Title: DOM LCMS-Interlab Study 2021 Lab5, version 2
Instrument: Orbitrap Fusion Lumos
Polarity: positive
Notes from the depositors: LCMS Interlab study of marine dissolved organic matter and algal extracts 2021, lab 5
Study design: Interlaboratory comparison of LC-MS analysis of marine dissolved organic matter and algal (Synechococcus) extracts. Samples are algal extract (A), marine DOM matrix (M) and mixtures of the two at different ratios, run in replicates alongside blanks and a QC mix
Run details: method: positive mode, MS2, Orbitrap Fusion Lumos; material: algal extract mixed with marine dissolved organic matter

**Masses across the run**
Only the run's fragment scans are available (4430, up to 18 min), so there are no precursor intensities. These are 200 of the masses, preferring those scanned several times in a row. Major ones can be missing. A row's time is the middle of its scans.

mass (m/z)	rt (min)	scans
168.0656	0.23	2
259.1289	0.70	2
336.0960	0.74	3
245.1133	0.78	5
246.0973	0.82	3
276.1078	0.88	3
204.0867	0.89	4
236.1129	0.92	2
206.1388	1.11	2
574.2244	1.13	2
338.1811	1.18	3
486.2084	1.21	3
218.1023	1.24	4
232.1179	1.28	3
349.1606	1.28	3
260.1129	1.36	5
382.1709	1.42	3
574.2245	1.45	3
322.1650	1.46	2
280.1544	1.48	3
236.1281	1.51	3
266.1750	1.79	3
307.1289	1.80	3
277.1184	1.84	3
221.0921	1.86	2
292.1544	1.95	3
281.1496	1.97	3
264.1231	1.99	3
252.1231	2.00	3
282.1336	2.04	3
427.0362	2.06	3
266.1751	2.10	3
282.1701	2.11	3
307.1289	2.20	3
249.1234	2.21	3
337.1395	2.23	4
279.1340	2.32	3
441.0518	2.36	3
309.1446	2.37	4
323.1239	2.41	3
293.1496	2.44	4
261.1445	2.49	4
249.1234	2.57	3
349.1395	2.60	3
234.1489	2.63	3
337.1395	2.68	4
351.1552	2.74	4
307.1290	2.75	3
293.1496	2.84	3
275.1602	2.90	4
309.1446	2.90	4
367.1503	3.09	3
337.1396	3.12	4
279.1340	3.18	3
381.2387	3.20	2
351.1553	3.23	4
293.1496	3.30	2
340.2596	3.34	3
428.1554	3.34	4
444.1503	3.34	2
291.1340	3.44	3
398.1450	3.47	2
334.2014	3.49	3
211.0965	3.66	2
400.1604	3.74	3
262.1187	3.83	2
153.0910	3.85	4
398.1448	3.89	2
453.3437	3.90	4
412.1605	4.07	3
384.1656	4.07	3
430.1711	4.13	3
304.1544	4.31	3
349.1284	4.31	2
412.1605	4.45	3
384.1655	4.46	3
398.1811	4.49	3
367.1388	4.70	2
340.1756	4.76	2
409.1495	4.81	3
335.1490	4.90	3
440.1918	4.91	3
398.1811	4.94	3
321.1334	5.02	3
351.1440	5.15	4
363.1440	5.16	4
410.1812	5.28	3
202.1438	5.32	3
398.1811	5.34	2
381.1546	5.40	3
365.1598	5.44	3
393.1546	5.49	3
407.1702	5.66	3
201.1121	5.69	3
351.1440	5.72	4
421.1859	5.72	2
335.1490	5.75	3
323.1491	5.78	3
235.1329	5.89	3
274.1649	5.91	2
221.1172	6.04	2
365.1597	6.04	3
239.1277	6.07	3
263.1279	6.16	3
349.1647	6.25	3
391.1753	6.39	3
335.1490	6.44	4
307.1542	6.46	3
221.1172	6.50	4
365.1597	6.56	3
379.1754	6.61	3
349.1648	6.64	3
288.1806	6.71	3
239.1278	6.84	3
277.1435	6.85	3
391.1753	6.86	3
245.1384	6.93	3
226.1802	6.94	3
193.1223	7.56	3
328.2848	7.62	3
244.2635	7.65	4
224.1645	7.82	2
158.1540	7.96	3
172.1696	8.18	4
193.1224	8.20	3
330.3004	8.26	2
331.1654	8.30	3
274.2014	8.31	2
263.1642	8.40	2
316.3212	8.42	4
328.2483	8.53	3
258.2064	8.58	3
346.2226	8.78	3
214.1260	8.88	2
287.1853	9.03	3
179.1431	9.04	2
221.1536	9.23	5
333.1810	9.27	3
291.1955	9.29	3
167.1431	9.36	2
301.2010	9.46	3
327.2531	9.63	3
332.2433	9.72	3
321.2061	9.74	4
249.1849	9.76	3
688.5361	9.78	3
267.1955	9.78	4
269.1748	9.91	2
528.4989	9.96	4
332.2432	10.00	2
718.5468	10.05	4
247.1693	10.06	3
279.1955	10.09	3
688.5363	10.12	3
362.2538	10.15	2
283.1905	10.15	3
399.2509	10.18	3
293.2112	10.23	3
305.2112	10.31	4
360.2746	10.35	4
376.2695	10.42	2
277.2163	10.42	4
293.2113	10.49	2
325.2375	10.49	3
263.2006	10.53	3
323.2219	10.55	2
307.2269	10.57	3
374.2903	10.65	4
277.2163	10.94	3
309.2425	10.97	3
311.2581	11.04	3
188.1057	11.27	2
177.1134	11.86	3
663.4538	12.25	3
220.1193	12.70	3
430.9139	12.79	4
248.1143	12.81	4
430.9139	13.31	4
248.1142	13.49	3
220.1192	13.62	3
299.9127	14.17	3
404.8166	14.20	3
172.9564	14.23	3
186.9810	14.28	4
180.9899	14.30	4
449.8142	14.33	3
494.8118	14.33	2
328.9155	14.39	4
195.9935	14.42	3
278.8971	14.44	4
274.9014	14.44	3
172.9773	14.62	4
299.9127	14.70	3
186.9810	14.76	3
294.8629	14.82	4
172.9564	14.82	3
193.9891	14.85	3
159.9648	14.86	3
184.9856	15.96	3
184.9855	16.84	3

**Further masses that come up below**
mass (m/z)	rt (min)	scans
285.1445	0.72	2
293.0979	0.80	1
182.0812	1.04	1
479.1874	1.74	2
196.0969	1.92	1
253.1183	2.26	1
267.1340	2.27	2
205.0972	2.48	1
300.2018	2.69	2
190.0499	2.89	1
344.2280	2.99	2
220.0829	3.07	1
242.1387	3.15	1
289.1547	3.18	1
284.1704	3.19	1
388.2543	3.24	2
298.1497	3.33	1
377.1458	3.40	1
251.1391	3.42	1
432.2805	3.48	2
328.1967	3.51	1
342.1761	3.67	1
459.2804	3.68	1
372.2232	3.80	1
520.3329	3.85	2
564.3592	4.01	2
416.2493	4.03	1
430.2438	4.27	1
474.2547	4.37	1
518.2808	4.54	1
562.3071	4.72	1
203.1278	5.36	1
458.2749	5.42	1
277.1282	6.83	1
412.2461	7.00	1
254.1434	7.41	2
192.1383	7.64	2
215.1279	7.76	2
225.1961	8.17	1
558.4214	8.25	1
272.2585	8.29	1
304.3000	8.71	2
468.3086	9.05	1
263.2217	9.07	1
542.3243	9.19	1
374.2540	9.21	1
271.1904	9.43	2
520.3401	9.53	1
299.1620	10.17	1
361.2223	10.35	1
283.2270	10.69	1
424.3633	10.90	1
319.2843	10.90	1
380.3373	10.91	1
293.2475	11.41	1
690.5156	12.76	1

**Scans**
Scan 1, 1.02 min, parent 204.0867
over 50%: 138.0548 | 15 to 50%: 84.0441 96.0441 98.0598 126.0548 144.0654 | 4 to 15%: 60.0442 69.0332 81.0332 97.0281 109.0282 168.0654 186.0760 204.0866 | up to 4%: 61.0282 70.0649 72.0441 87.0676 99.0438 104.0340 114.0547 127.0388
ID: Neutral formula C8H15NO6 ([M+H-H2O]+); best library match N-acetylglucosamine, SMILES CC(=O)NC1C(O)OC(CO)C(O)C1O. Alternative with the same formula: N-Acetyl-D-Mannosamine (CC(=O)NC(C=O)C(O)C(O)C(O)CO). Compound class: Organooxygen compounds.
Peak formulas, by exact mass: 204.0866 C8H14NO5+ precursor | 186.0760 C8H12NO4+ (loss of H2O) | 168.0654 C8H10NO3+ (loss of 2 H2O) | 144.0654 C6H10NO3+ (loss of C2H4O2) | 138.0548 C7H8NO2+ | 127.0388 C6H7O3+ (loss of C2H7NO2) | 126.0548 C6H8NO2+ (loss of C2H6O3) | 114.0547 C5H8NO2+ (loss of C3H6O3) | 109.0282 C6H5O2+ | 99.0438 C5H7O2+ (loss of C3H7NO3) | 98.0598 C5H8NO+ (loss of C3H6O4) | 97.0281 C5H5O2+ (loss of C3H9NO3) | 96.0441 C5H6NO+ (loss of C3H8O4) | 84.0441 C4H6NO+ (loss of C4H8O4) | 81.0332 C5H5O+ (loss of C3H9NO4) | 72.0441 C3H6NO+ (loss of C5H8O4) | 70.0649 C4H8N+ (loss of C4H6O5) | 69.0332 C4H5O+ (loss of C4H9NO4) | 61.0282 C2H5O2+ (loss of C6H9NO3) | 60.0442 C2H6NO+ (loss of C6H8O4)

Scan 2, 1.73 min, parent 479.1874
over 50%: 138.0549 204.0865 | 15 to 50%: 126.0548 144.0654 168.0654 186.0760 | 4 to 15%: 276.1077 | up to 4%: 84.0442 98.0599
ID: [M+H-H2O]+ of C19H32N2O13; probably (NAG)(NAM)-None, CC(=O)NC1C(OC2C(CO)OC(O)C(NC(C)=O)C2OC(C)C(=O)O)OC(CO)C(O)C1O or a near isomer. Estimated probability 0.82.
Peak formulas, by exact mass: 276.1077 C11H18NO7+ | 204.0865 C8H14NO5+ | 186.0760 C8H12NO4+ | 168.0654 C8H10NO3+ | 144.0654 C6H10NO3+ | 138.0549 C7H8NO2+ | 126.0548 C6H8NO2+
Chance of each structure: (NAG)(NAM)-None, CC(=O)NC1C(OC2C(CO)OC(O)C(NC(C)=O)C2OC(C)C(=O)O)OC(CO)C(O)C1O as [M+H-H2O]+, p=0.48 | (NAG)(anNAM)-None, CC(=O)NC1C(OC2C3COC(O3)C(NC(C)=O)C2OC(C)C(=O)O)OC(CO)C(O)C1O as [M+H]+, p=0.07 | beta-MurNAc-(1->4)-GlcpNAc, CC(=O)NC1C(O)OC(CO)C(OC2OC(CO)C(O)C(OC(C)C(=O)O)C2NC(C)=O)C1O as [M+H-H2O]+, p=0.07 | CC(=O)NC1C(OC(=O)C(C)OC2C(O)C(CO)OC(O)C2NC(C)=O)OC(CO)C(O)C1O as [M+H-H2O]+, p=0.03 | none of these, p=0.35

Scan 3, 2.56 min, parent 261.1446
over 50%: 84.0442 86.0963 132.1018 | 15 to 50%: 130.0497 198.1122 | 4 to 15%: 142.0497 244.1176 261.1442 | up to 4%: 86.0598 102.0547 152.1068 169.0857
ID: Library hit: gamma-Glutamylleucine; C11H20N2O5; [M+H]+; CC(C)CC(NC(=O)CCC(N)C(=O)O)C(=O)O. Stereochemistry is not determined. Compound class: Organic acids and derivatives > Carboxylic acids and derivatives.
Peak formulas, by exact mass: 261.1442 C11H21N2O5+ precursor | 244.1176 C11H18NO5+ (loss of NH3) | 198.1122 C10H16NO3+ (loss of CH5NO2) | 169.0857 C9H13O3+ (loss of C2H8N2O2) | 152.1068 C9H14NO+ (loss of C2H7NO4) | 142.0497 C6H8NO3+ (loss of C5H13NO2) | 132.1018 C6H14NO2+ (loss of C5H7NO3) | 130.0497 C5H8NO3+ (loss of C6H13NO2) | 102.0547 C4H8NO2+ (loss of C7H13NO3) | 86.0963 C5H12N+ (loss of C6H9NO5) | 86.0598 C4H8NO+ (loss of C7H13NO4) | 84.0442 C4H6NO+ (loss of C7H15NO4)

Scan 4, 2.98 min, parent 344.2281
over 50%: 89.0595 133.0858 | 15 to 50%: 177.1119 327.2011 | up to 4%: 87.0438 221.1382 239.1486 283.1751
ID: heptaethylene glycol, OCCOCCOCCOCCOCCOCCOCCO; C14H30O8, [M+NH4]+. No standard was run. Estimated probability 0.96.
Peak formulas, by exact mass: 327.2011 C14H31O8+ (loss of NH3) | 177.1119 C8H17O4+ | 133.0858 C6H13O3+ | 89.0595 C4H9O2+
Chance of each structure for C14H30O8 [M+NH4]+: heptaethylene glycol, OCCOCCOCCOCCOCCOCCOCCO, p=0.96 | none of these, p=0.04

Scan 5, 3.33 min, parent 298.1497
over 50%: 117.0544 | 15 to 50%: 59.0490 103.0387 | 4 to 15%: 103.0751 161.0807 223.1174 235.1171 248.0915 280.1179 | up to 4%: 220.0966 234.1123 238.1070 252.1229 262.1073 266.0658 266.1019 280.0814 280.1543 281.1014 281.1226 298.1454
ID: [M+NH4]+ of C11H20O8; best candidate, uncertain: COC(=O)COCCOCCOCCOCC(=O)O. Estimated probability 0.54. Class: Carboxylic acids and derivatives.
Peak formulas, by exact mass: 298.1454 C11H24NO8+ precursor | 235.1171 C10H19O6+ (loss of CH5NO2) | 223.1174 C9H19O6+ (loss of C2H5NO2) | 161.0807 C7H13O4+ (loss of C4H11NO4) | 117.0544 C5H9O3+ (loss of C6H15NO5) | 103.0751 C5H11O2+ (loss of C6H13NO6) | 103.0387 C4H7O3+ (loss of C7H17NO5) | 59.0490 C3H7O+
Chance of each structure for C11H20O8 [M+NH4]+: COC(=O)COCCOCCOCCOCC(=O)O, p=0.54 | none of these, p=0.46

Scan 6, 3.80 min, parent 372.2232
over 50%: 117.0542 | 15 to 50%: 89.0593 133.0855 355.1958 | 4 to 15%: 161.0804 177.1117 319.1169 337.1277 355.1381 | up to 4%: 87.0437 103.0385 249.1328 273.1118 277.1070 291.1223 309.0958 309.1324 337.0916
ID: [M+NH4]+ of C15H30O9, probably COC(=O)COCCOCCOCCOCCOCCOCCO. Estimated probability 0.72. Class: Carboxylic acids and derivatives.
Peak formulas, by exact mass: 355.1958 C15H31O9+ (loss of NH3) | 177.1117 C8H17O4+ (loss of C7H17NO5) | 161.0804 C7H13O4+ | 133.0855 C6H13O3+ | 117.0542 C5H9O3+ | 89.0593 C4H9O2+
Chance of each structure for C15H30O9 [M+NH4]+: COC(=O)COCCOCCOCCOCCOCCOCCO, p=0.72 | O=C(O)CCOCCOCCOCCOCCOCCOCCO, p=0.05 | none of these, p=0.23

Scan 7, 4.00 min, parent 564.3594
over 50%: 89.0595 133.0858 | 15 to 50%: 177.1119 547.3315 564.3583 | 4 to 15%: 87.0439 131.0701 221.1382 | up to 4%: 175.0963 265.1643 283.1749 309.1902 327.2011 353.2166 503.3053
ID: Neutral formula C24H50O13 ([M+NH4]+); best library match dodecaethylene glycol, SMILES OCCOCCOCCOCCOCCOCCOCCOCCOCCOCCOCCOCCO. Belongs to Organic oxygen compounds / Organooxygen compounds.
Peak formulas, by exact mass: 564.3583 C24H54NO13+ precursor | 547.3315 C24H51O13+ (loss of NH3) | 503.3053 C22H47O12+ (loss of C2H7NO) | 309.1902 C14H29O7+ | 265.1643 C12H25O6+ | 221.1382 C10H21O5+ | 177.1119 C8H17O4+ | 175.0963 C8H15O4+ | 133.0858 C6H13O3+ | 131.0701 C6H11O3+ | 89.0595 C4H9O2+ | 87.0439 C4H7O2+

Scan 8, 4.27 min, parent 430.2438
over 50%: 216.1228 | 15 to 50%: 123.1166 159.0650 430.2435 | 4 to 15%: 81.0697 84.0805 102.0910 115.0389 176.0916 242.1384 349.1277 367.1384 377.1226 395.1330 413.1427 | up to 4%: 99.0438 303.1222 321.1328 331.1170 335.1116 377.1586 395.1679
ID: [M+H]+ of C21H35NO8; a weak lead is COC(=O)CCC(=O)OCCN1C(C)(C)CC(OC(=O)CCC(=O)OC)CC1(C)C or something close to it. Estimated probability 0.52.
Peak formulas, by exact mass: 430.2435 C21H36NO8+ precursor | 242.1384 C12H20NO4+ (loss of C9H16O4) | 216.1228 C10H18NO4+ | 176.0916 C7H14NO4+ | 159.0650 C7H11O4+ | 123.1166 C9H15+ | 115.0389 C5H7O3+ | 102.0910 C5H12NO+ | 84.0805 C5H10N+ | 81.0697 C6H9+
Chance of each structure for C21H35NO8 [M+H]+: COC(=O)CCC(=O)OCCN1C(C)(C)CC(OC(=O)CCC(=O)OC)CC1(C)C, p=0.27 | CC1(C)CC(OC(=O)CCCC(=O)O)CC(C)(C)N1CCOC(=O)CCCC(=O)O (in silico), p=0.03 | none of these, p=0.70

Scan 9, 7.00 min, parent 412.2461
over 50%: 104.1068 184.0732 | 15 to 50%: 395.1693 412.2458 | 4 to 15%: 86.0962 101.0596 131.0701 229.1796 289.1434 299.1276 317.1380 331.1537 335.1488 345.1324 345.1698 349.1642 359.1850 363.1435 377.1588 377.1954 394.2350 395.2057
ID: LPC 10:0, C18H38NO7P, [M+H]+; lysophosphatidylcholine by its class-specific fragments. Branching and the place of the chain on the backbone are not determined.
Peak formulas, by exact mass: 412.2458 C18H39NO7P+ precursor | 394.2350 C18H37NO6P+ (loss of H2O) | 229.1796 C13H25O3+ (loss of C5H14NO4P) | 184.0732 C5H15NO4P+ | 131.0701 C6H11O3+ | 104.1068 C5H14NO+ | 101.0596 C5H9O2+ | 86.0962 C5H12N+

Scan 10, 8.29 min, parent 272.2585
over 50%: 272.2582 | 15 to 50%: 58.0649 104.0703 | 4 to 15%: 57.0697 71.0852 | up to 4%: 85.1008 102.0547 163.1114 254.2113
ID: [M+H]+ of C16H33NO2; probably 2-(Dodecyldimethylammonio)acetate, CCCCCCCCCCCC[N+](C)(C)CC(=O)[O-] or a near isomer. Estimated probability 0.82. Class: Carboxylic acids and derivatives.
Peak formulas, by exact mass: 272.2582 C16H34NO2+ precursor | 104.0703 C4H10NO2+ (loss of C12H24) | 85.1008 C6H13+ (loss of C10H21NO2) | 71.0852 C5H11+ | 58.0649 C3H8N+ | 57.0697 C4H9+

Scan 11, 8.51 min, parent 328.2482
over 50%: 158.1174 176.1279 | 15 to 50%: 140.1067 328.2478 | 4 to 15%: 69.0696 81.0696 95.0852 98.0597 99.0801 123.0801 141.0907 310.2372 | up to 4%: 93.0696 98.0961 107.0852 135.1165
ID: C18H33NO4, [M+H]+: CC(C)CC1NC(=O)CCCCCCCC(C)OC(=O)CC1O or an isomer (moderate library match).
Peak formulas, by exact mass: 328.2478 C18H34NO4+ precursor | 310.2372 C18H32NO3+ (loss of H2O) | 176.1279 C8H18NO3+ (loss of C10H16O) | 158.1174 C8H16NO2+ (loss of C10H18O2) | 140.1067 C8H14NO+ (loss of C10H20O3) | 135.1165 C10H15+ (loss of C8H19NO4) | 123.0801 C8H11O+ | 107.0852 C8H11+

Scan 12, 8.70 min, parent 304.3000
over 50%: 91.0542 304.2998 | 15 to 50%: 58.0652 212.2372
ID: [M]+ of C21H38N: Benzododecinium, CCCCCCCCCCCC[N+](C)(C)Cc1ccccc1, or an isomer much like it. Estimated probability 0.97. Class: Benzene and substituted derivatives.
Peak formulas, by exact mass: 304.2998 C21H38N+ precursor | 212.2372 C14H30N+ (loss of C7H8) | 91.0542 C7H7+ | 58.0652 C3H8N+

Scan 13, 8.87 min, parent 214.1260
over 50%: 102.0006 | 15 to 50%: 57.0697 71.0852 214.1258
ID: Octhilinone, CCCCCCCCn1sccc1=O; C11H19NOS, [M+H]+. No standard was run. Estimated probability 0.97.
Peak formulas, by exact mass: 214.1258 C11H20NOS+ precursor | 102.0006 C3H4NOS+ (loss of C8H16) | 71.0852 C5H11+ (loss of C6H9NOS) | 57.0697 C4H9+ (loss of C7H11NOS)
Chance of each structure for C11H19NOS [M+H]+: Octhilinone, CCCCCCCCn1sccc1=O, p=0.97 | none of these, p=0.03

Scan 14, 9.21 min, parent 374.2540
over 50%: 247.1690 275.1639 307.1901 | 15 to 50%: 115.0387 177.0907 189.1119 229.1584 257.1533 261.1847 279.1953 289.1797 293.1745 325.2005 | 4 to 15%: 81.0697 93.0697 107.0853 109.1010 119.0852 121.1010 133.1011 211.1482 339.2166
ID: [M+NH4]+ of C19H32O6; a weak lead is dimethyl 6,12-dioxoheptadecanedioate, COC(=O)CCCCC(=O)CCCCCC(=O)CCCCC(=O)OC or something close to it. Estimated probability 0.51. Class: Fatty Acyls.
Peak formulas, by exact mass: 339.2166 C19H31O5+ (loss of H2O + NH3) | 325.2005 C18H29O5+ | 307.1901 C18H27O4+ | 293.1745 C17H25O4+ | 289.1797 C18H25O3+ | 279.1953 C17H27O3+ | 275.1639 C17H23O3+ | 261.1847 C17H25O2+ | 257.1533 C17H21O2+ | 247.1690 C16H23O2+ | 229.1584 C16H21O+ | 211.1482 C16H19+ | 189.1119 C9H17O4+ (loss of C10H19NO2) | 177.0907 C11H13O2+ | 133.1011 C10H13+ | 121.1010 C9H13+ | 119.0852 C9H11+ | 115.0387 C5H7O3+ | 109.1010 C8H13+ | 107.0853 C8H11+ | 93.0697 C7H9+ | 81.0697 C6H9+

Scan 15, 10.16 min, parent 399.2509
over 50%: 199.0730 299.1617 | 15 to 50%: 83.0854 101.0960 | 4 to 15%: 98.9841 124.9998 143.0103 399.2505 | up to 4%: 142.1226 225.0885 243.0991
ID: [M+H]+ of Tri(butoxyethyl)phosphate (C18H39O7P); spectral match. CCCCOCCOP(=O)(OCCOCCCC)OCCOCCCC. Class: Organic acids and derivatives / Organic phosphoric acids and derivatives.
Peak formulas, by exact mass: 399.2505 C18H40O7P+ precursor | 299.1617 C12H28O6P+ (loss of C6H12O) | 243.0991 C8H20O6P+ (loss of C10H20O) | 225.0885 C8H18O5P+ (loss of C10H22O2) | 199.0730 C6H16O5P+ | 143.0103 C2H8O5P+ | 124.9998 C2H6O4P+ | 101.0960 C6H13O+ | 98.9841 H4O4P+ | 83.0854 C6H11+

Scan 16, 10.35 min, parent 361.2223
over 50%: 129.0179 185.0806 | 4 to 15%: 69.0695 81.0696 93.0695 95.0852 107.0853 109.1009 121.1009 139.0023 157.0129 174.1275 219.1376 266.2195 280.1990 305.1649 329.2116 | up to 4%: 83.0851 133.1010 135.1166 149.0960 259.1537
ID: [M+H]+ of C18H32O7: Tributyl citrate, CCCCOC(=O)CC(O)(CC(=O)OCCCC)C(=O)OCCCC, or an isomer much like it. Estimated probability 0.96. Class: Carboxylic acids and derivatives.
Peak formulas, by exact mass: 185.0806 C9H13O4+ (loss of C9H20O3) | 157.0129 C6H5O5+ | 129.0179 C5H5O4+ | 121.1009 C9H13+ | 109.1009 C8H13+ | 107.0853 C8H11+ | 95.0852 C7H11+ | 93.0695 C7H9+ | 81.0696 C6H9+ | 69.0695 C5H9+
Chance of each structure for C18H32O7 [M+H]+: Tributyl citrate, CCCCOC(=O)CC(O)(CC(=O)OCCCC)C(=O)OCCCC, p=0.28 | tris(2-methylpropyl) 2-hydroxypropane-1,2,3-tricarboxylate, CC(C)COC(=O)CC(O)(CC(=O)OCC(C)C)C(=O)OCC(C)C, p=0.04 | none of these, p=0.68

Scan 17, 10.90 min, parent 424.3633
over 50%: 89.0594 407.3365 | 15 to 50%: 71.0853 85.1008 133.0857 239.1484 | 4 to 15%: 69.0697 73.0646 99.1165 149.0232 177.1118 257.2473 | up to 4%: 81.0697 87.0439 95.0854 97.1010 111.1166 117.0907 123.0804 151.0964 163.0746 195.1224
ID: [M+NH4]+ of C22H46O6; probably Laureth-5, CCCCCCCCCCCCOCCOCCOCCOCCOCCO or a near isomer. Estimated probability 0.79. Class: Organooxygen compounds.
Peak formulas, by exact mass: 407.3365 C22H47O6+ (loss of NH3) | 239.1484 C10H23O6+ (loss of C12H27N) | 99.1165 C7H15+ | 85.1008 C6H13+ | 73.0646 C4H9O+ | 71.0853 C5H11+ | 69.0697 C5H9+

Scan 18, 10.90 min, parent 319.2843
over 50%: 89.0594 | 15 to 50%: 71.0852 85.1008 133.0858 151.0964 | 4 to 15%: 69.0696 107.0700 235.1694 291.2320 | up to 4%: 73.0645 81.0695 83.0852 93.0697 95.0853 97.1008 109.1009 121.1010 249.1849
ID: C18H38O4, [M+H]+: Triethylene Glycol Monododecyl Ether or an isomer (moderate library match). CCCCCCCCCCCCOCCOCCOCCO Branching and double-bond position are not determined by this spectrum.
Peak formulas, by exact mass: 151.0964 C6H15O4+ (loss of C12H24) | 107.0700 C4H11O3+ | 97.1008 C7H13+ | 85.1008 C6H13+ | 73.0645 C4H9O+ | 71.0852 C5H11+

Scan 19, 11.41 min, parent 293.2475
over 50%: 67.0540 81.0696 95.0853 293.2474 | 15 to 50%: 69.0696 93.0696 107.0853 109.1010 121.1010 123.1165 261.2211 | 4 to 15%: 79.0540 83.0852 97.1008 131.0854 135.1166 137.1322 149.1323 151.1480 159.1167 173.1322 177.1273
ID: A weak lead: FA 18:3 methyl ester, C19H32O2, [M+H]+. Estimated probability 0.84.
Peak formulas, by exact mass: 293.2474 C19H33O2+ precursor | 261.2211 C18H29O+ (loss of CH4O) | 177.1273 C12H17O+ (loss of C7H16O) | 159.1167 C12H15+ | 151.1480 C11H19+ (loss of C8H14O2) | 149.1323 C11H17+ (loss of C8H16O2) | 137.1322 C10H17+ (loss of C9H16O2) | 135.1166 C10H15+ (loss of C9H18O2) | 131.0854 C10H11+ | 123.1165 C9H15+ (loss of C10H18O2) | 121.1010 C9H13+ (loss of C10H20O2) | 109.1010 C8H13+ (loss of C11H20O2) | 107.0853 C8H11+ (loss of C11H22O2) | 97.1008 C7H13+ (loss of C12H20O2) | 95.0853 C7H11+ (loss of C12H22O2) | 93.0696 C7H9+ | 83.0852 C6H11+ | 81.0696 C6H9+ | 79.0540 C6H7+ | 69.0696 C5H9+ | 67.0540 C5H7+

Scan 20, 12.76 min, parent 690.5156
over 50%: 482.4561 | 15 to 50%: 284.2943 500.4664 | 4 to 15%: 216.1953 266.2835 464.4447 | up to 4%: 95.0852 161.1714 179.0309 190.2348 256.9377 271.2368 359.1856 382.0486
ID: Probably HexCer 31:1;O4, C37H71NO10, as [M+H]+. Estimated probability 0.78.
Peak formulas, by exact mass: 500.4664 C30H62NO4+ (loss of C7H10O6) | 482.4561 C30H60NO3+ | 464.4447 C30H58NO2+ | 284.2943 C18H38NO+ | 266.2835 C18H36N+ | 216.1953 C12H26NO2+

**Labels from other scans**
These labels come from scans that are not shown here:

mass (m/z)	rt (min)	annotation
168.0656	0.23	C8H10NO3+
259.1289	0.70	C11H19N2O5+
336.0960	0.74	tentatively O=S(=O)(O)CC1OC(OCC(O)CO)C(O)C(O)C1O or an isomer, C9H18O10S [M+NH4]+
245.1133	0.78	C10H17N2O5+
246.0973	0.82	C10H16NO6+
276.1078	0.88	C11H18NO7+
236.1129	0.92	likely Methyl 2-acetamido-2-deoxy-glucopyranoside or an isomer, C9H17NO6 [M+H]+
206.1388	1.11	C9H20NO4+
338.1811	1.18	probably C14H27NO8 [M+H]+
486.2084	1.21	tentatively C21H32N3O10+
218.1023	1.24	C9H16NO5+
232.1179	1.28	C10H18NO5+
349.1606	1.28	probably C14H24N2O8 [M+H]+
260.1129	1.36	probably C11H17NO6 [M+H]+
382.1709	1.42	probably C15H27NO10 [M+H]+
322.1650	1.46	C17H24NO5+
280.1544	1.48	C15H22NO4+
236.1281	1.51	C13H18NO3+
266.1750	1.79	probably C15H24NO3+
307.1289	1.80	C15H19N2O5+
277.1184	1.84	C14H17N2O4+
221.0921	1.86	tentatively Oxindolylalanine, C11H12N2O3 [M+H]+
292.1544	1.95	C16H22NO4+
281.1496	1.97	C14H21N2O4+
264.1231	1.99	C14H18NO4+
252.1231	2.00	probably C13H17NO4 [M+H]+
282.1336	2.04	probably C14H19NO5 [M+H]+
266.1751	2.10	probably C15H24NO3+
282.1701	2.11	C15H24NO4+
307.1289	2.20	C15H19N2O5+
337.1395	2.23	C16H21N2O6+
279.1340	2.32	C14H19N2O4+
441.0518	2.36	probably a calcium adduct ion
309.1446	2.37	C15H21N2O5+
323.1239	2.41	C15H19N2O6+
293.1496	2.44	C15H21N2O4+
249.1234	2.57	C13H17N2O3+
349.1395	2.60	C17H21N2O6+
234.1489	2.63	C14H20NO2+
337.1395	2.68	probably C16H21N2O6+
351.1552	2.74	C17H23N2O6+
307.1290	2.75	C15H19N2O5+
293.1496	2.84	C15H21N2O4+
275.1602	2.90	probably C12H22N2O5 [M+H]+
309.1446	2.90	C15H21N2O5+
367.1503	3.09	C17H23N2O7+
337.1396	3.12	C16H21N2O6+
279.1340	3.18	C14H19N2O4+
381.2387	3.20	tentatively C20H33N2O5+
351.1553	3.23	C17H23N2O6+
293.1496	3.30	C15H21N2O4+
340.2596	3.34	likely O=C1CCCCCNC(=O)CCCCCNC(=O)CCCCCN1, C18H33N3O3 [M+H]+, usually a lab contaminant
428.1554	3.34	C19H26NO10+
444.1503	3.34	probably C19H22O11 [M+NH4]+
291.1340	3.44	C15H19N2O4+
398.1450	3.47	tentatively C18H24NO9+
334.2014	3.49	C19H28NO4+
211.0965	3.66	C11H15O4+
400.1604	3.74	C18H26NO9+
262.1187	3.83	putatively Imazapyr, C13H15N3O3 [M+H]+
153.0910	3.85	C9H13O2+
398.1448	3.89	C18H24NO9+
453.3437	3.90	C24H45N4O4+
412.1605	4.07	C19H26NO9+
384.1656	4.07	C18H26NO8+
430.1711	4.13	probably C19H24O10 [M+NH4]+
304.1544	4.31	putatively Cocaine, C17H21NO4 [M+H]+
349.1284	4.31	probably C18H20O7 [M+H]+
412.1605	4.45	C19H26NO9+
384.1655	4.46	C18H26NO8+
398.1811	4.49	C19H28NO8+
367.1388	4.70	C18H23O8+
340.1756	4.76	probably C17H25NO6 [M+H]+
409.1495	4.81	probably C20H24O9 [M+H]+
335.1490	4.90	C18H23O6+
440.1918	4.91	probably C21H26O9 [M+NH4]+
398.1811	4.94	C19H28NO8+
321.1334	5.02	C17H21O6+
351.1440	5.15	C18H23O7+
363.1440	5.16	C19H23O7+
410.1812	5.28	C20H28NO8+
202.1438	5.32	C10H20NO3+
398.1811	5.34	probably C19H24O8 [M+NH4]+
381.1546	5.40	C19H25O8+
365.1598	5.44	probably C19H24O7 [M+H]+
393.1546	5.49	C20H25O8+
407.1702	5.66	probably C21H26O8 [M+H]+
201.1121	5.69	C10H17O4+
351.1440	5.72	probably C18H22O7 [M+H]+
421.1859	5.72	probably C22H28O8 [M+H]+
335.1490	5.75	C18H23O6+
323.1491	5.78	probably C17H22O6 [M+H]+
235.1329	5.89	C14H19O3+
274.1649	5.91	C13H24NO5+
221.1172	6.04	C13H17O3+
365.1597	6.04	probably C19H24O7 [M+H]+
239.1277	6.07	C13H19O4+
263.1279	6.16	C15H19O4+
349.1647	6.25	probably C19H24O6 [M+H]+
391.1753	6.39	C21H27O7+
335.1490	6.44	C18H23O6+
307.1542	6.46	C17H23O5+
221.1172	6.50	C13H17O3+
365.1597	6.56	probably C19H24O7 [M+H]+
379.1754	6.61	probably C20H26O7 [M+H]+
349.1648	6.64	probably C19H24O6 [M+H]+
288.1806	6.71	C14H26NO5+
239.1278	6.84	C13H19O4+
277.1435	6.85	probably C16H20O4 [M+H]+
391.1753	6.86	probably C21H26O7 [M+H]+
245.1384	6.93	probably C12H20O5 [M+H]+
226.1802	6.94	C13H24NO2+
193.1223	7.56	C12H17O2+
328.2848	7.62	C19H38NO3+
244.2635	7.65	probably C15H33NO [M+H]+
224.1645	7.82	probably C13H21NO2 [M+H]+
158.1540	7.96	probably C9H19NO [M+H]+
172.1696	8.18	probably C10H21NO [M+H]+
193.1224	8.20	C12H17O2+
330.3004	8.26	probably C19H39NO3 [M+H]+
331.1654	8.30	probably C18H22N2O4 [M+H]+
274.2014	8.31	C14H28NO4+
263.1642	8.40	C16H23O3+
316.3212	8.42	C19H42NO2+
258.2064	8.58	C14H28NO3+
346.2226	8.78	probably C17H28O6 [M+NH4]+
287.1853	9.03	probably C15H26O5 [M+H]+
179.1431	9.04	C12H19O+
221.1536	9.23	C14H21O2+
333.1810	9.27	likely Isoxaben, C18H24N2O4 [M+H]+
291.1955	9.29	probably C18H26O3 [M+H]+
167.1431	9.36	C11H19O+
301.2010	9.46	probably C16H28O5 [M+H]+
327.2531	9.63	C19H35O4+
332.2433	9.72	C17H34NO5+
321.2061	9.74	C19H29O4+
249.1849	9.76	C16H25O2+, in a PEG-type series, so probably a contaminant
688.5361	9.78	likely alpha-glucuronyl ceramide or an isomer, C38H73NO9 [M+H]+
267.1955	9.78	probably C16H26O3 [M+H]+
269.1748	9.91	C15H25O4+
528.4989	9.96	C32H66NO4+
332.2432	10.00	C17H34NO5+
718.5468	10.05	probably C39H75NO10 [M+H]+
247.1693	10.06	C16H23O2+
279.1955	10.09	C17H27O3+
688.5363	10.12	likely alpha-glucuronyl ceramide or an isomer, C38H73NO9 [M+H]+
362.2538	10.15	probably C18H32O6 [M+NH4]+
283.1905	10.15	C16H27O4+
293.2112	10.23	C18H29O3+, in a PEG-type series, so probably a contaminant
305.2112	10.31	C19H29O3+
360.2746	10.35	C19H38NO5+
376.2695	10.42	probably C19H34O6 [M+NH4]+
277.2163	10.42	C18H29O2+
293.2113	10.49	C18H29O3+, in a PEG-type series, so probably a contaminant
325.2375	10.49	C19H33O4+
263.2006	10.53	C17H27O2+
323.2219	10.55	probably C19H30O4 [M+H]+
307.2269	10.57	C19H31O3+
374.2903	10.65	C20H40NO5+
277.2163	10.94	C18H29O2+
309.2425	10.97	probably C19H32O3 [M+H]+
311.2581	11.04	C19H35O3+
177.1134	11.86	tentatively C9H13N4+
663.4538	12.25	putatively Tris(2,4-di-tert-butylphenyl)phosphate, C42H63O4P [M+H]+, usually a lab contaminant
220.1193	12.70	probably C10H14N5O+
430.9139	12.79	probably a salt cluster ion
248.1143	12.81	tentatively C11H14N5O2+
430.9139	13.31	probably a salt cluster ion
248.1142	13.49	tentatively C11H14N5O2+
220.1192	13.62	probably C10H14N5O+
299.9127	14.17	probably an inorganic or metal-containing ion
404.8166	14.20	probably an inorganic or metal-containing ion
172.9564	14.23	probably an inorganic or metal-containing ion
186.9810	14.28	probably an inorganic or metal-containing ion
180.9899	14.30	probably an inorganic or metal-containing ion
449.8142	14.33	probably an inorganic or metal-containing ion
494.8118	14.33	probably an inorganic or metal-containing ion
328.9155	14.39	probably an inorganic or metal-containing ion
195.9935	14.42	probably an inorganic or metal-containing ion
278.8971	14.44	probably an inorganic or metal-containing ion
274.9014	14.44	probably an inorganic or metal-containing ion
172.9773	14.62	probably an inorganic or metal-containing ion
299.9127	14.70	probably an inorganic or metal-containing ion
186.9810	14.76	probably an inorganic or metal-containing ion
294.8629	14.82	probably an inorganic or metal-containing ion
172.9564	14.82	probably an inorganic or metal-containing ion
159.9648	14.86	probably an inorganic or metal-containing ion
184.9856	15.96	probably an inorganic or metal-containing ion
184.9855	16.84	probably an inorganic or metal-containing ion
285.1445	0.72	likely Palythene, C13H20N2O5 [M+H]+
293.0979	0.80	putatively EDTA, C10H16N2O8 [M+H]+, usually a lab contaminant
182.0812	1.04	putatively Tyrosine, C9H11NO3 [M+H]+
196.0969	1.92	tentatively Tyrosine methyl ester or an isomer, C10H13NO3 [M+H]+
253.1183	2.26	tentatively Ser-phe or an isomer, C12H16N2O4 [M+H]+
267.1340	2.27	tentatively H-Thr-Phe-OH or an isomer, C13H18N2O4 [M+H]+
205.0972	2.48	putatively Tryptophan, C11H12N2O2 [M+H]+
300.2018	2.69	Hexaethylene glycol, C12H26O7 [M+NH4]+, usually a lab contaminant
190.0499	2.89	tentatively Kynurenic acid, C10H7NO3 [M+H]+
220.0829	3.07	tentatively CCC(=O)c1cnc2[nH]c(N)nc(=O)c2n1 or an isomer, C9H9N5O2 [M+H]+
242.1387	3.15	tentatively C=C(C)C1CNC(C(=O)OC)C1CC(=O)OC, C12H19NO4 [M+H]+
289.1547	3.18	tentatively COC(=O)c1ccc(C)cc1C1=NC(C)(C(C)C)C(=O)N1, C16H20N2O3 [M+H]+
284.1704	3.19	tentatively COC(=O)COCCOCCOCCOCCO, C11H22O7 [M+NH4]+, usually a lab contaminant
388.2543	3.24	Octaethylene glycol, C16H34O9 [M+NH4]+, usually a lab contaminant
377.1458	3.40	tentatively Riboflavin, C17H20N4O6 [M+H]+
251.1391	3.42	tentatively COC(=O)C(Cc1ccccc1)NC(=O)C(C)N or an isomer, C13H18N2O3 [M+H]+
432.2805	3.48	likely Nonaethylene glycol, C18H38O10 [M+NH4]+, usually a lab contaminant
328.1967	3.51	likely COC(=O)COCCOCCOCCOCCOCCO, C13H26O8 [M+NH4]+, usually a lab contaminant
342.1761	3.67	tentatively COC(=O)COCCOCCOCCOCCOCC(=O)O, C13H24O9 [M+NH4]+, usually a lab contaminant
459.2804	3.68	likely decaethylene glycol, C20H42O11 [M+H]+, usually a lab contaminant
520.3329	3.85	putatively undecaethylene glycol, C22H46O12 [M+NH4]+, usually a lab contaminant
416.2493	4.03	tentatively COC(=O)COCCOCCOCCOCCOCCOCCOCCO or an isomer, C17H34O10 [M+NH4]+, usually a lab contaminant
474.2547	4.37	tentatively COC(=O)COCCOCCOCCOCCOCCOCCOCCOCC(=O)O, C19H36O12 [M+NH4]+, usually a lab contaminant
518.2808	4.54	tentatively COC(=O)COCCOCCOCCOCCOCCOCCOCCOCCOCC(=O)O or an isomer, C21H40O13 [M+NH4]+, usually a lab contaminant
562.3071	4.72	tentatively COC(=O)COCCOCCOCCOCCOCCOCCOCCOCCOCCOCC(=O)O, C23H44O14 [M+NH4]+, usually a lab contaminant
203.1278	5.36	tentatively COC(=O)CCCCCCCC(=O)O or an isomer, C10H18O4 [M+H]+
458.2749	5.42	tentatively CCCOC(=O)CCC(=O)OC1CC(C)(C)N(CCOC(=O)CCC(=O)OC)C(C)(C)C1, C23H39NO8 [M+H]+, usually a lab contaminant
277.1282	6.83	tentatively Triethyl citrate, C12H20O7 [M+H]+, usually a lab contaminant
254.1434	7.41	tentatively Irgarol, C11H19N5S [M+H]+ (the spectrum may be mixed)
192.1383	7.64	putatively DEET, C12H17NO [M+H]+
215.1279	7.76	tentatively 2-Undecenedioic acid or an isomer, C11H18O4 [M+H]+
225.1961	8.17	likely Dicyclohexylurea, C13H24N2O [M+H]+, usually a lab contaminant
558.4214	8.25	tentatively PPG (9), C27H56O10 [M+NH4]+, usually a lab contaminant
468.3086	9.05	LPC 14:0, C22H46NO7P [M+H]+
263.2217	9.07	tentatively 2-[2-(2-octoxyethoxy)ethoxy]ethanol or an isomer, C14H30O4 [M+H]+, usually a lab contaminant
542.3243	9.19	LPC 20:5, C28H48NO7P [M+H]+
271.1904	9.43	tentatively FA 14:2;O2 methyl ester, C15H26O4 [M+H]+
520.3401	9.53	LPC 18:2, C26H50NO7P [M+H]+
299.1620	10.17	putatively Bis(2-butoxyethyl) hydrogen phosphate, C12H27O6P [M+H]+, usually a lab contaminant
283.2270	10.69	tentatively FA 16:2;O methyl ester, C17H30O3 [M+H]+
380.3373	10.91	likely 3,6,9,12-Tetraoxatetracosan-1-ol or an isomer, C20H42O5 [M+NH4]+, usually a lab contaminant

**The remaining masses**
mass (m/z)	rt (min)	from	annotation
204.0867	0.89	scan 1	putatively N-acetylglucosamine or an isomer, C8H15NO6 [M+H-H2O]+
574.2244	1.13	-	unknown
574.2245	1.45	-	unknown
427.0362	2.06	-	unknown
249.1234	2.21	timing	probably [M+H-H2O]+ of the molecule that gives 267.1340 (tentatively H-Thr-Phe-OH or an isomer)
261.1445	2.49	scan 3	putatively gamma-Glutamylleucine or an isomer, C11H20N2O5 [M+H]+
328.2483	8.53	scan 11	tentatively CC(C)CC1NC(=O)CCCCCCCC(C)OC(=O)CC1O or an isomer, C18H33NO4 [M+H]+
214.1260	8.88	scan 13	Octhilinone, C11H19NOS [M+H]+, usually a lab contaminant
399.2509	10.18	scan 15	putatively Tri(butoxyethyl)phosphate, C18H39O7P [M+H]+, usually a lab contaminant
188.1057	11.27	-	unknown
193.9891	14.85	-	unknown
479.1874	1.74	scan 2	likely (NAG)(NAM)-None or an isomer, C19H32N2O13 [M+H-H2O]+
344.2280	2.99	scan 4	heptaethylene glycol, C14H30O8 [M+NH4]+, usually a lab contaminant
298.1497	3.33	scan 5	tentatively COC(=O)COCCOCCOCCOCC(=O)O, C11H20O8 [M+NH4]+, usually a lab contaminant
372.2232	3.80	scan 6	likely COC(=O)COCCOCCOCCOCCOCCOCCO, C15H30O9 [M+NH4]+, usually a lab contaminant
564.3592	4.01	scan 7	putatively dodecaethylene glycol, C24H50O13 [M+NH4]+, usually a lab contaminant
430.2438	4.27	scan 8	tentatively COC(=O)CCC(=O)OCCN1C(C)(C)CC(OC(=O)CCC(=O)OC)CC1(C)C or an isomer, C21H35NO8 [M+H]+, usually a lab contaminant
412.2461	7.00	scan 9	LPC 10:0, C18H38NO7P [M+H]+
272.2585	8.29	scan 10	likely 2-(Dodecyldimethylammonio)acetate or an isomer, C16H33NO2 [M+H]+, usually a lab contaminant
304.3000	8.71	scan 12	Benzododecinium or an isomer, C21H38N [M]+, usually a lab contaminant
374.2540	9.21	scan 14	tentatively dimethyl 6,12-dioxoheptadecanedioate or an isomer, C19H32O6 [M+NH4]+
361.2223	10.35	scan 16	Tributyl citrate or an isomer, C18H32O7 [M+H]+, usually a lab contaminant
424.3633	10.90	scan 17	likely Laureth-5 or an isomer, C22H46O6 [M+NH4]+, usually a lab contaminant
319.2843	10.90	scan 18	tentatively Triethylene Glycol Monododecyl Ether or an isomer, C18H38O4 [M+H]+, usually a lab contaminant
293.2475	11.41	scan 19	tentatively FA 18:3 methyl ester, C19H32O2 [M+H]+
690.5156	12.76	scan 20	likely HexCer 31:1;O4, C37H71NO10 [M+H]+

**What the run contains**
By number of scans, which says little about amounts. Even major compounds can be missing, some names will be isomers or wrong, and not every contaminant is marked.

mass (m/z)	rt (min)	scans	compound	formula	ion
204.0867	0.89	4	putatively N-acetylglucosamine or an isomer	C8H15NO6	[M+H-H2O]+
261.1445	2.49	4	putatively gamma-Glutamylleucine or an isomer	C11H20N2O5	[M+H]+
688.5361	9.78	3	likely alpha-glucuronyl ceramide or an isomer	C38H73NO9	[M+H]+
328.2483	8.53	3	tentatively CC(C)CC1NC(=O)CCCCCCCC(C)OC(=O)CC1O or an isomer	C18H33NO4	[M+H]+
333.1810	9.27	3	likely Isoxaben	C18H24N2O4	[M+H]+
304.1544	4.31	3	putatively Cocaine	C17H21NO4	[M+H]+
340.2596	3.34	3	likely O=C1CCCCCNC(=O)CCCCCNC(=O)CCCCCN1, usually a lab contaminant	C18H33N3O3	[M+H]+
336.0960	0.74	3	tentatively O=S(=O)(O)CC1OC(OCC(O)CO)C(O)C(O)C1O or an isomer	C9H18O10S	[M+NH4]+
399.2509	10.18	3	putatively Tri(butoxyethyl)phosphate, usually a lab contaminant	C18H39O7P	[M+H]+
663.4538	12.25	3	putatively Tris(2,4-di-tert-butylphenyl)phosphate, usually a lab contaminant	C42H63O4P	[M+H]+
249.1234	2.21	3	tentatively H-Thr-Phe-OH or an isomer	C13H18N2O4	probably [M+H-H2O]+
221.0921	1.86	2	tentatively Oxindolylalanine	C11H12N2O3	[M+H]+
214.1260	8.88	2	Octhilinone, usually a lab contaminant	C11H19NOS	[M+H]+
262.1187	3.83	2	putatively Imazapyr	C13H15N3O3	[M+H]+
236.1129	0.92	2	likely Methyl 2-acetamido-2-deoxy-glucopyranoside or an isomer	C9H17NO6	[M+H]+
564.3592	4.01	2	putatively dodecaethylene glycol, usually a lab contaminant	C24H50O13	[M+NH4]+
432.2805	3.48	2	likely Nonaethylene glycol, usually a lab contaminant	C18H38O10	[M+NH4]+
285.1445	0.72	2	likely Palythene	C13H20N2O5	[M+H]+
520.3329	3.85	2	putatively undecaethylene glycol, usually a lab contaminant	C22H46O12	[M+NH4]+
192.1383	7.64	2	putatively DEET	C12H17NO	[M+H]+
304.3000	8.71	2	Benzododecinium or an isomer, usually a lab contaminant	C21H38N	[M]+
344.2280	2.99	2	heptaethylene glycol, usually a lab contaminant	C14H30O8	[M+NH4]+
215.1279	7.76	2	tentatively 2-Undecenedioic acid or an isomer	C11H18O4	[M+H]+
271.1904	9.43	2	tentatively FA 14:2;O2 methyl ester	C15H26O4	[M+H]+
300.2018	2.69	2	Hexaethylene glycol, usually a lab contaminant	C12H26O7	[M+NH4]+
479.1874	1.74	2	likely (NAG)(NAM)-None or an isomer	C19H32N2O13	[M+H-H2O]+
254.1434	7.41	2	tentatively Irgarol (the spectrum may be mixed)	C11H19N5S	[M+H]+
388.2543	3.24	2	Octaethylene glycol, usually a lab contaminant	C16H34O9	[M+NH4]+
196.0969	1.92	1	tentatively Tyrosine methyl ester or an isomer	C10H13NO3	[M+H]+
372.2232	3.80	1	likely COC(=O)COCCOCCOCCOCCOCCOCCO, usually a lab contaminant	C15H30O9	[M+NH4]+
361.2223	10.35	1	Tributyl citrate or an isomer, usually a lab contaminant	C18H32O7	[M+H]+
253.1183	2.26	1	tentatively Ser-phe or an isomer	C12H16N2O4	[M+H]+
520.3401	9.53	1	LPC 18:2	C26H50NO7P	[M+H]+
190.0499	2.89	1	tentatively Kynurenic acid	C10H7NO3	[M+H]+
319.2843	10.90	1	tentatively Triethylene Glycol Monododecyl Ether or an isomer, usually a lab contaminant	C18H38O4	[M+H]+
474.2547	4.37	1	tentatively COC(=O)COCCOCCOCCOCCOCCOCCOCCOCC(=O)O, usually a lab contaminant	C19H36O12	[M+NH4]+
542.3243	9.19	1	LPC 20:5	C28H48NO7P	[M+H]+
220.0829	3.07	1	tentatively CCC(=O)c1cnc2[nH]c(N)nc(=O)c2n1 or an isomer	C9H9N5O2	[M+H]+
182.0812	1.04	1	putatively Tyrosine	C9H11NO3	[M+H]+
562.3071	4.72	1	tentatively COC(=O)COCCOCCOCCOCCOCCOCCOCCOCCOCCOCC(=O)O, usually a lab contaminant	C23H44O14	[M+NH4]+
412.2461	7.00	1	LPC 10:0	C18H38NO7P	[M+H]+
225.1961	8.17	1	likely Dicyclohexylurea, usually a lab contaminant	C13H24N2O	[M+H]+
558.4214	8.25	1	tentatively PPG (9), usually a lab contaminant	C27H56O10	[M+NH4]+
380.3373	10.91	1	likely 3,6,9,12-Tetraoxatetracosan-1-ol or an isomer, usually a lab contaminant	C20H42O5	[M+NH4]+
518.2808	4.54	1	tentatively COC(=O)COCCOCCOCCOCCOCCOCCOCCOCCOCC(=O)O or an isomer, usually a lab contaminant	C21H40O13	[M+NH4]+
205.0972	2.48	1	putatively Tryptophan	C11H12N2O2	[M+H]+
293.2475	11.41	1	tentatively FA 18:3 methyl ester	C19H32O2	[M+H]+
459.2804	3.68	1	likely decaethylene glycol, usually a lab contaminant	C20H42O11	[M+H]+
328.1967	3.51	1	likely COC(=O)COCCOCCOCCOCCOCCO, usually a lab contaminant	C13H26O8	[M+NH4]+
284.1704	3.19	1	tentatively COC(=O)COCCOCCOCCOCCO, usually a lab contaminant	C11H22O7	[M+NH4]+
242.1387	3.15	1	tentatively C=C(C)C1CNC(C(=O)OC)C1CC(=O)OC	C12H19NO4	[M+H]+
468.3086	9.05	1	LPC 14:0	C22H46NO7P	[M+H]+
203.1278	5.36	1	tentatively COC(=O)CCCCCCCC(=O)O or an isomer	C10H18O4	[M+H]+
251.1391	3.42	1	tentatively COC(=O)C(Cc1ccccc1)NC(=O)C(C)N or an isomer	C13H18N2O3	[M+H]+
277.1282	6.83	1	tentatively Triethyl citrate, usually a lab contaminant	C12H20O7	[M+H]+
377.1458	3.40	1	tentatively Riboflavin	C17H20N4O6	[M+H]+
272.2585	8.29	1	likely 2-(Dodecyldimethylammonio)acetate or an isomer, usually a lab contaminant	C16H33NO2	[M+H]+
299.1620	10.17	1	putatively Bis(2-butoxyethyl) hydrogen phosphate, usually a lab contaminant	C12H27O6P	[M+H]+
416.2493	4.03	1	tentatively COC(=O)COCCOCCOCCOCCOCCOCCOCCO or an isomer, usually a lab contaminant	C17H34O10	[M+NH4]+
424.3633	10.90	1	likely Laureth-5 or an isomer, usually a lab contaminant	C22H46O6	[M+NH4]+
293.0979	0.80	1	putatively EDTA, usually a lab contaminant	C10H16N2O8	[M+H]+
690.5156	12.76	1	likely HexCer 31:1;O4	C37H71NO10	[M+H]+
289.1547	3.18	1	tentatively COC(=O)c1ccc(C)cc1C1=NC(C)(C(C)C)C(=O)N1	C16H20N2O3	[M+H]+
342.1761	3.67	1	tentatively COC(=O)COCCOCCOCCOCCOCC(=O)O, usually a lab contaminant	C13H24O9	[M+NH4]+
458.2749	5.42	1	tentatively CCCOC(=O)CCC(=O)OC1CC(C)(C)N(CCOC(=O)CCC(=O)OC)C(C)(C)C1, usually a lab contaminant	C23H39NO8	[M+H]+
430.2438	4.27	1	tentatively COC(=O)CCC(=O)OCCN1C(C)(C)CC(OC(=O)CCC(=O)OC)CC1(C)C or an isomer, usually a lab contaminant	C21H35NO8	[M+H]+
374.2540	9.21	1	tentatively dimethyl 6,12-dioxoheptadecanedioate or an isomer	C19H32O6	[M+NH4]+
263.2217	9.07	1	tentatively 2-[2-(2-octoxyethoxy)ethoxy]ethanol or an isomer, usually a lab contaminant	C14H30O4	[M+H]+
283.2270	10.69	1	tentatively FA 16:2;O methyl ester	C17H30O3	[M+H]+
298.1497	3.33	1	tentatively COC(=O)COCCOCCOCCOCC(=O)O, usually a lab contaminant	C11H20O8	[M+NH4]+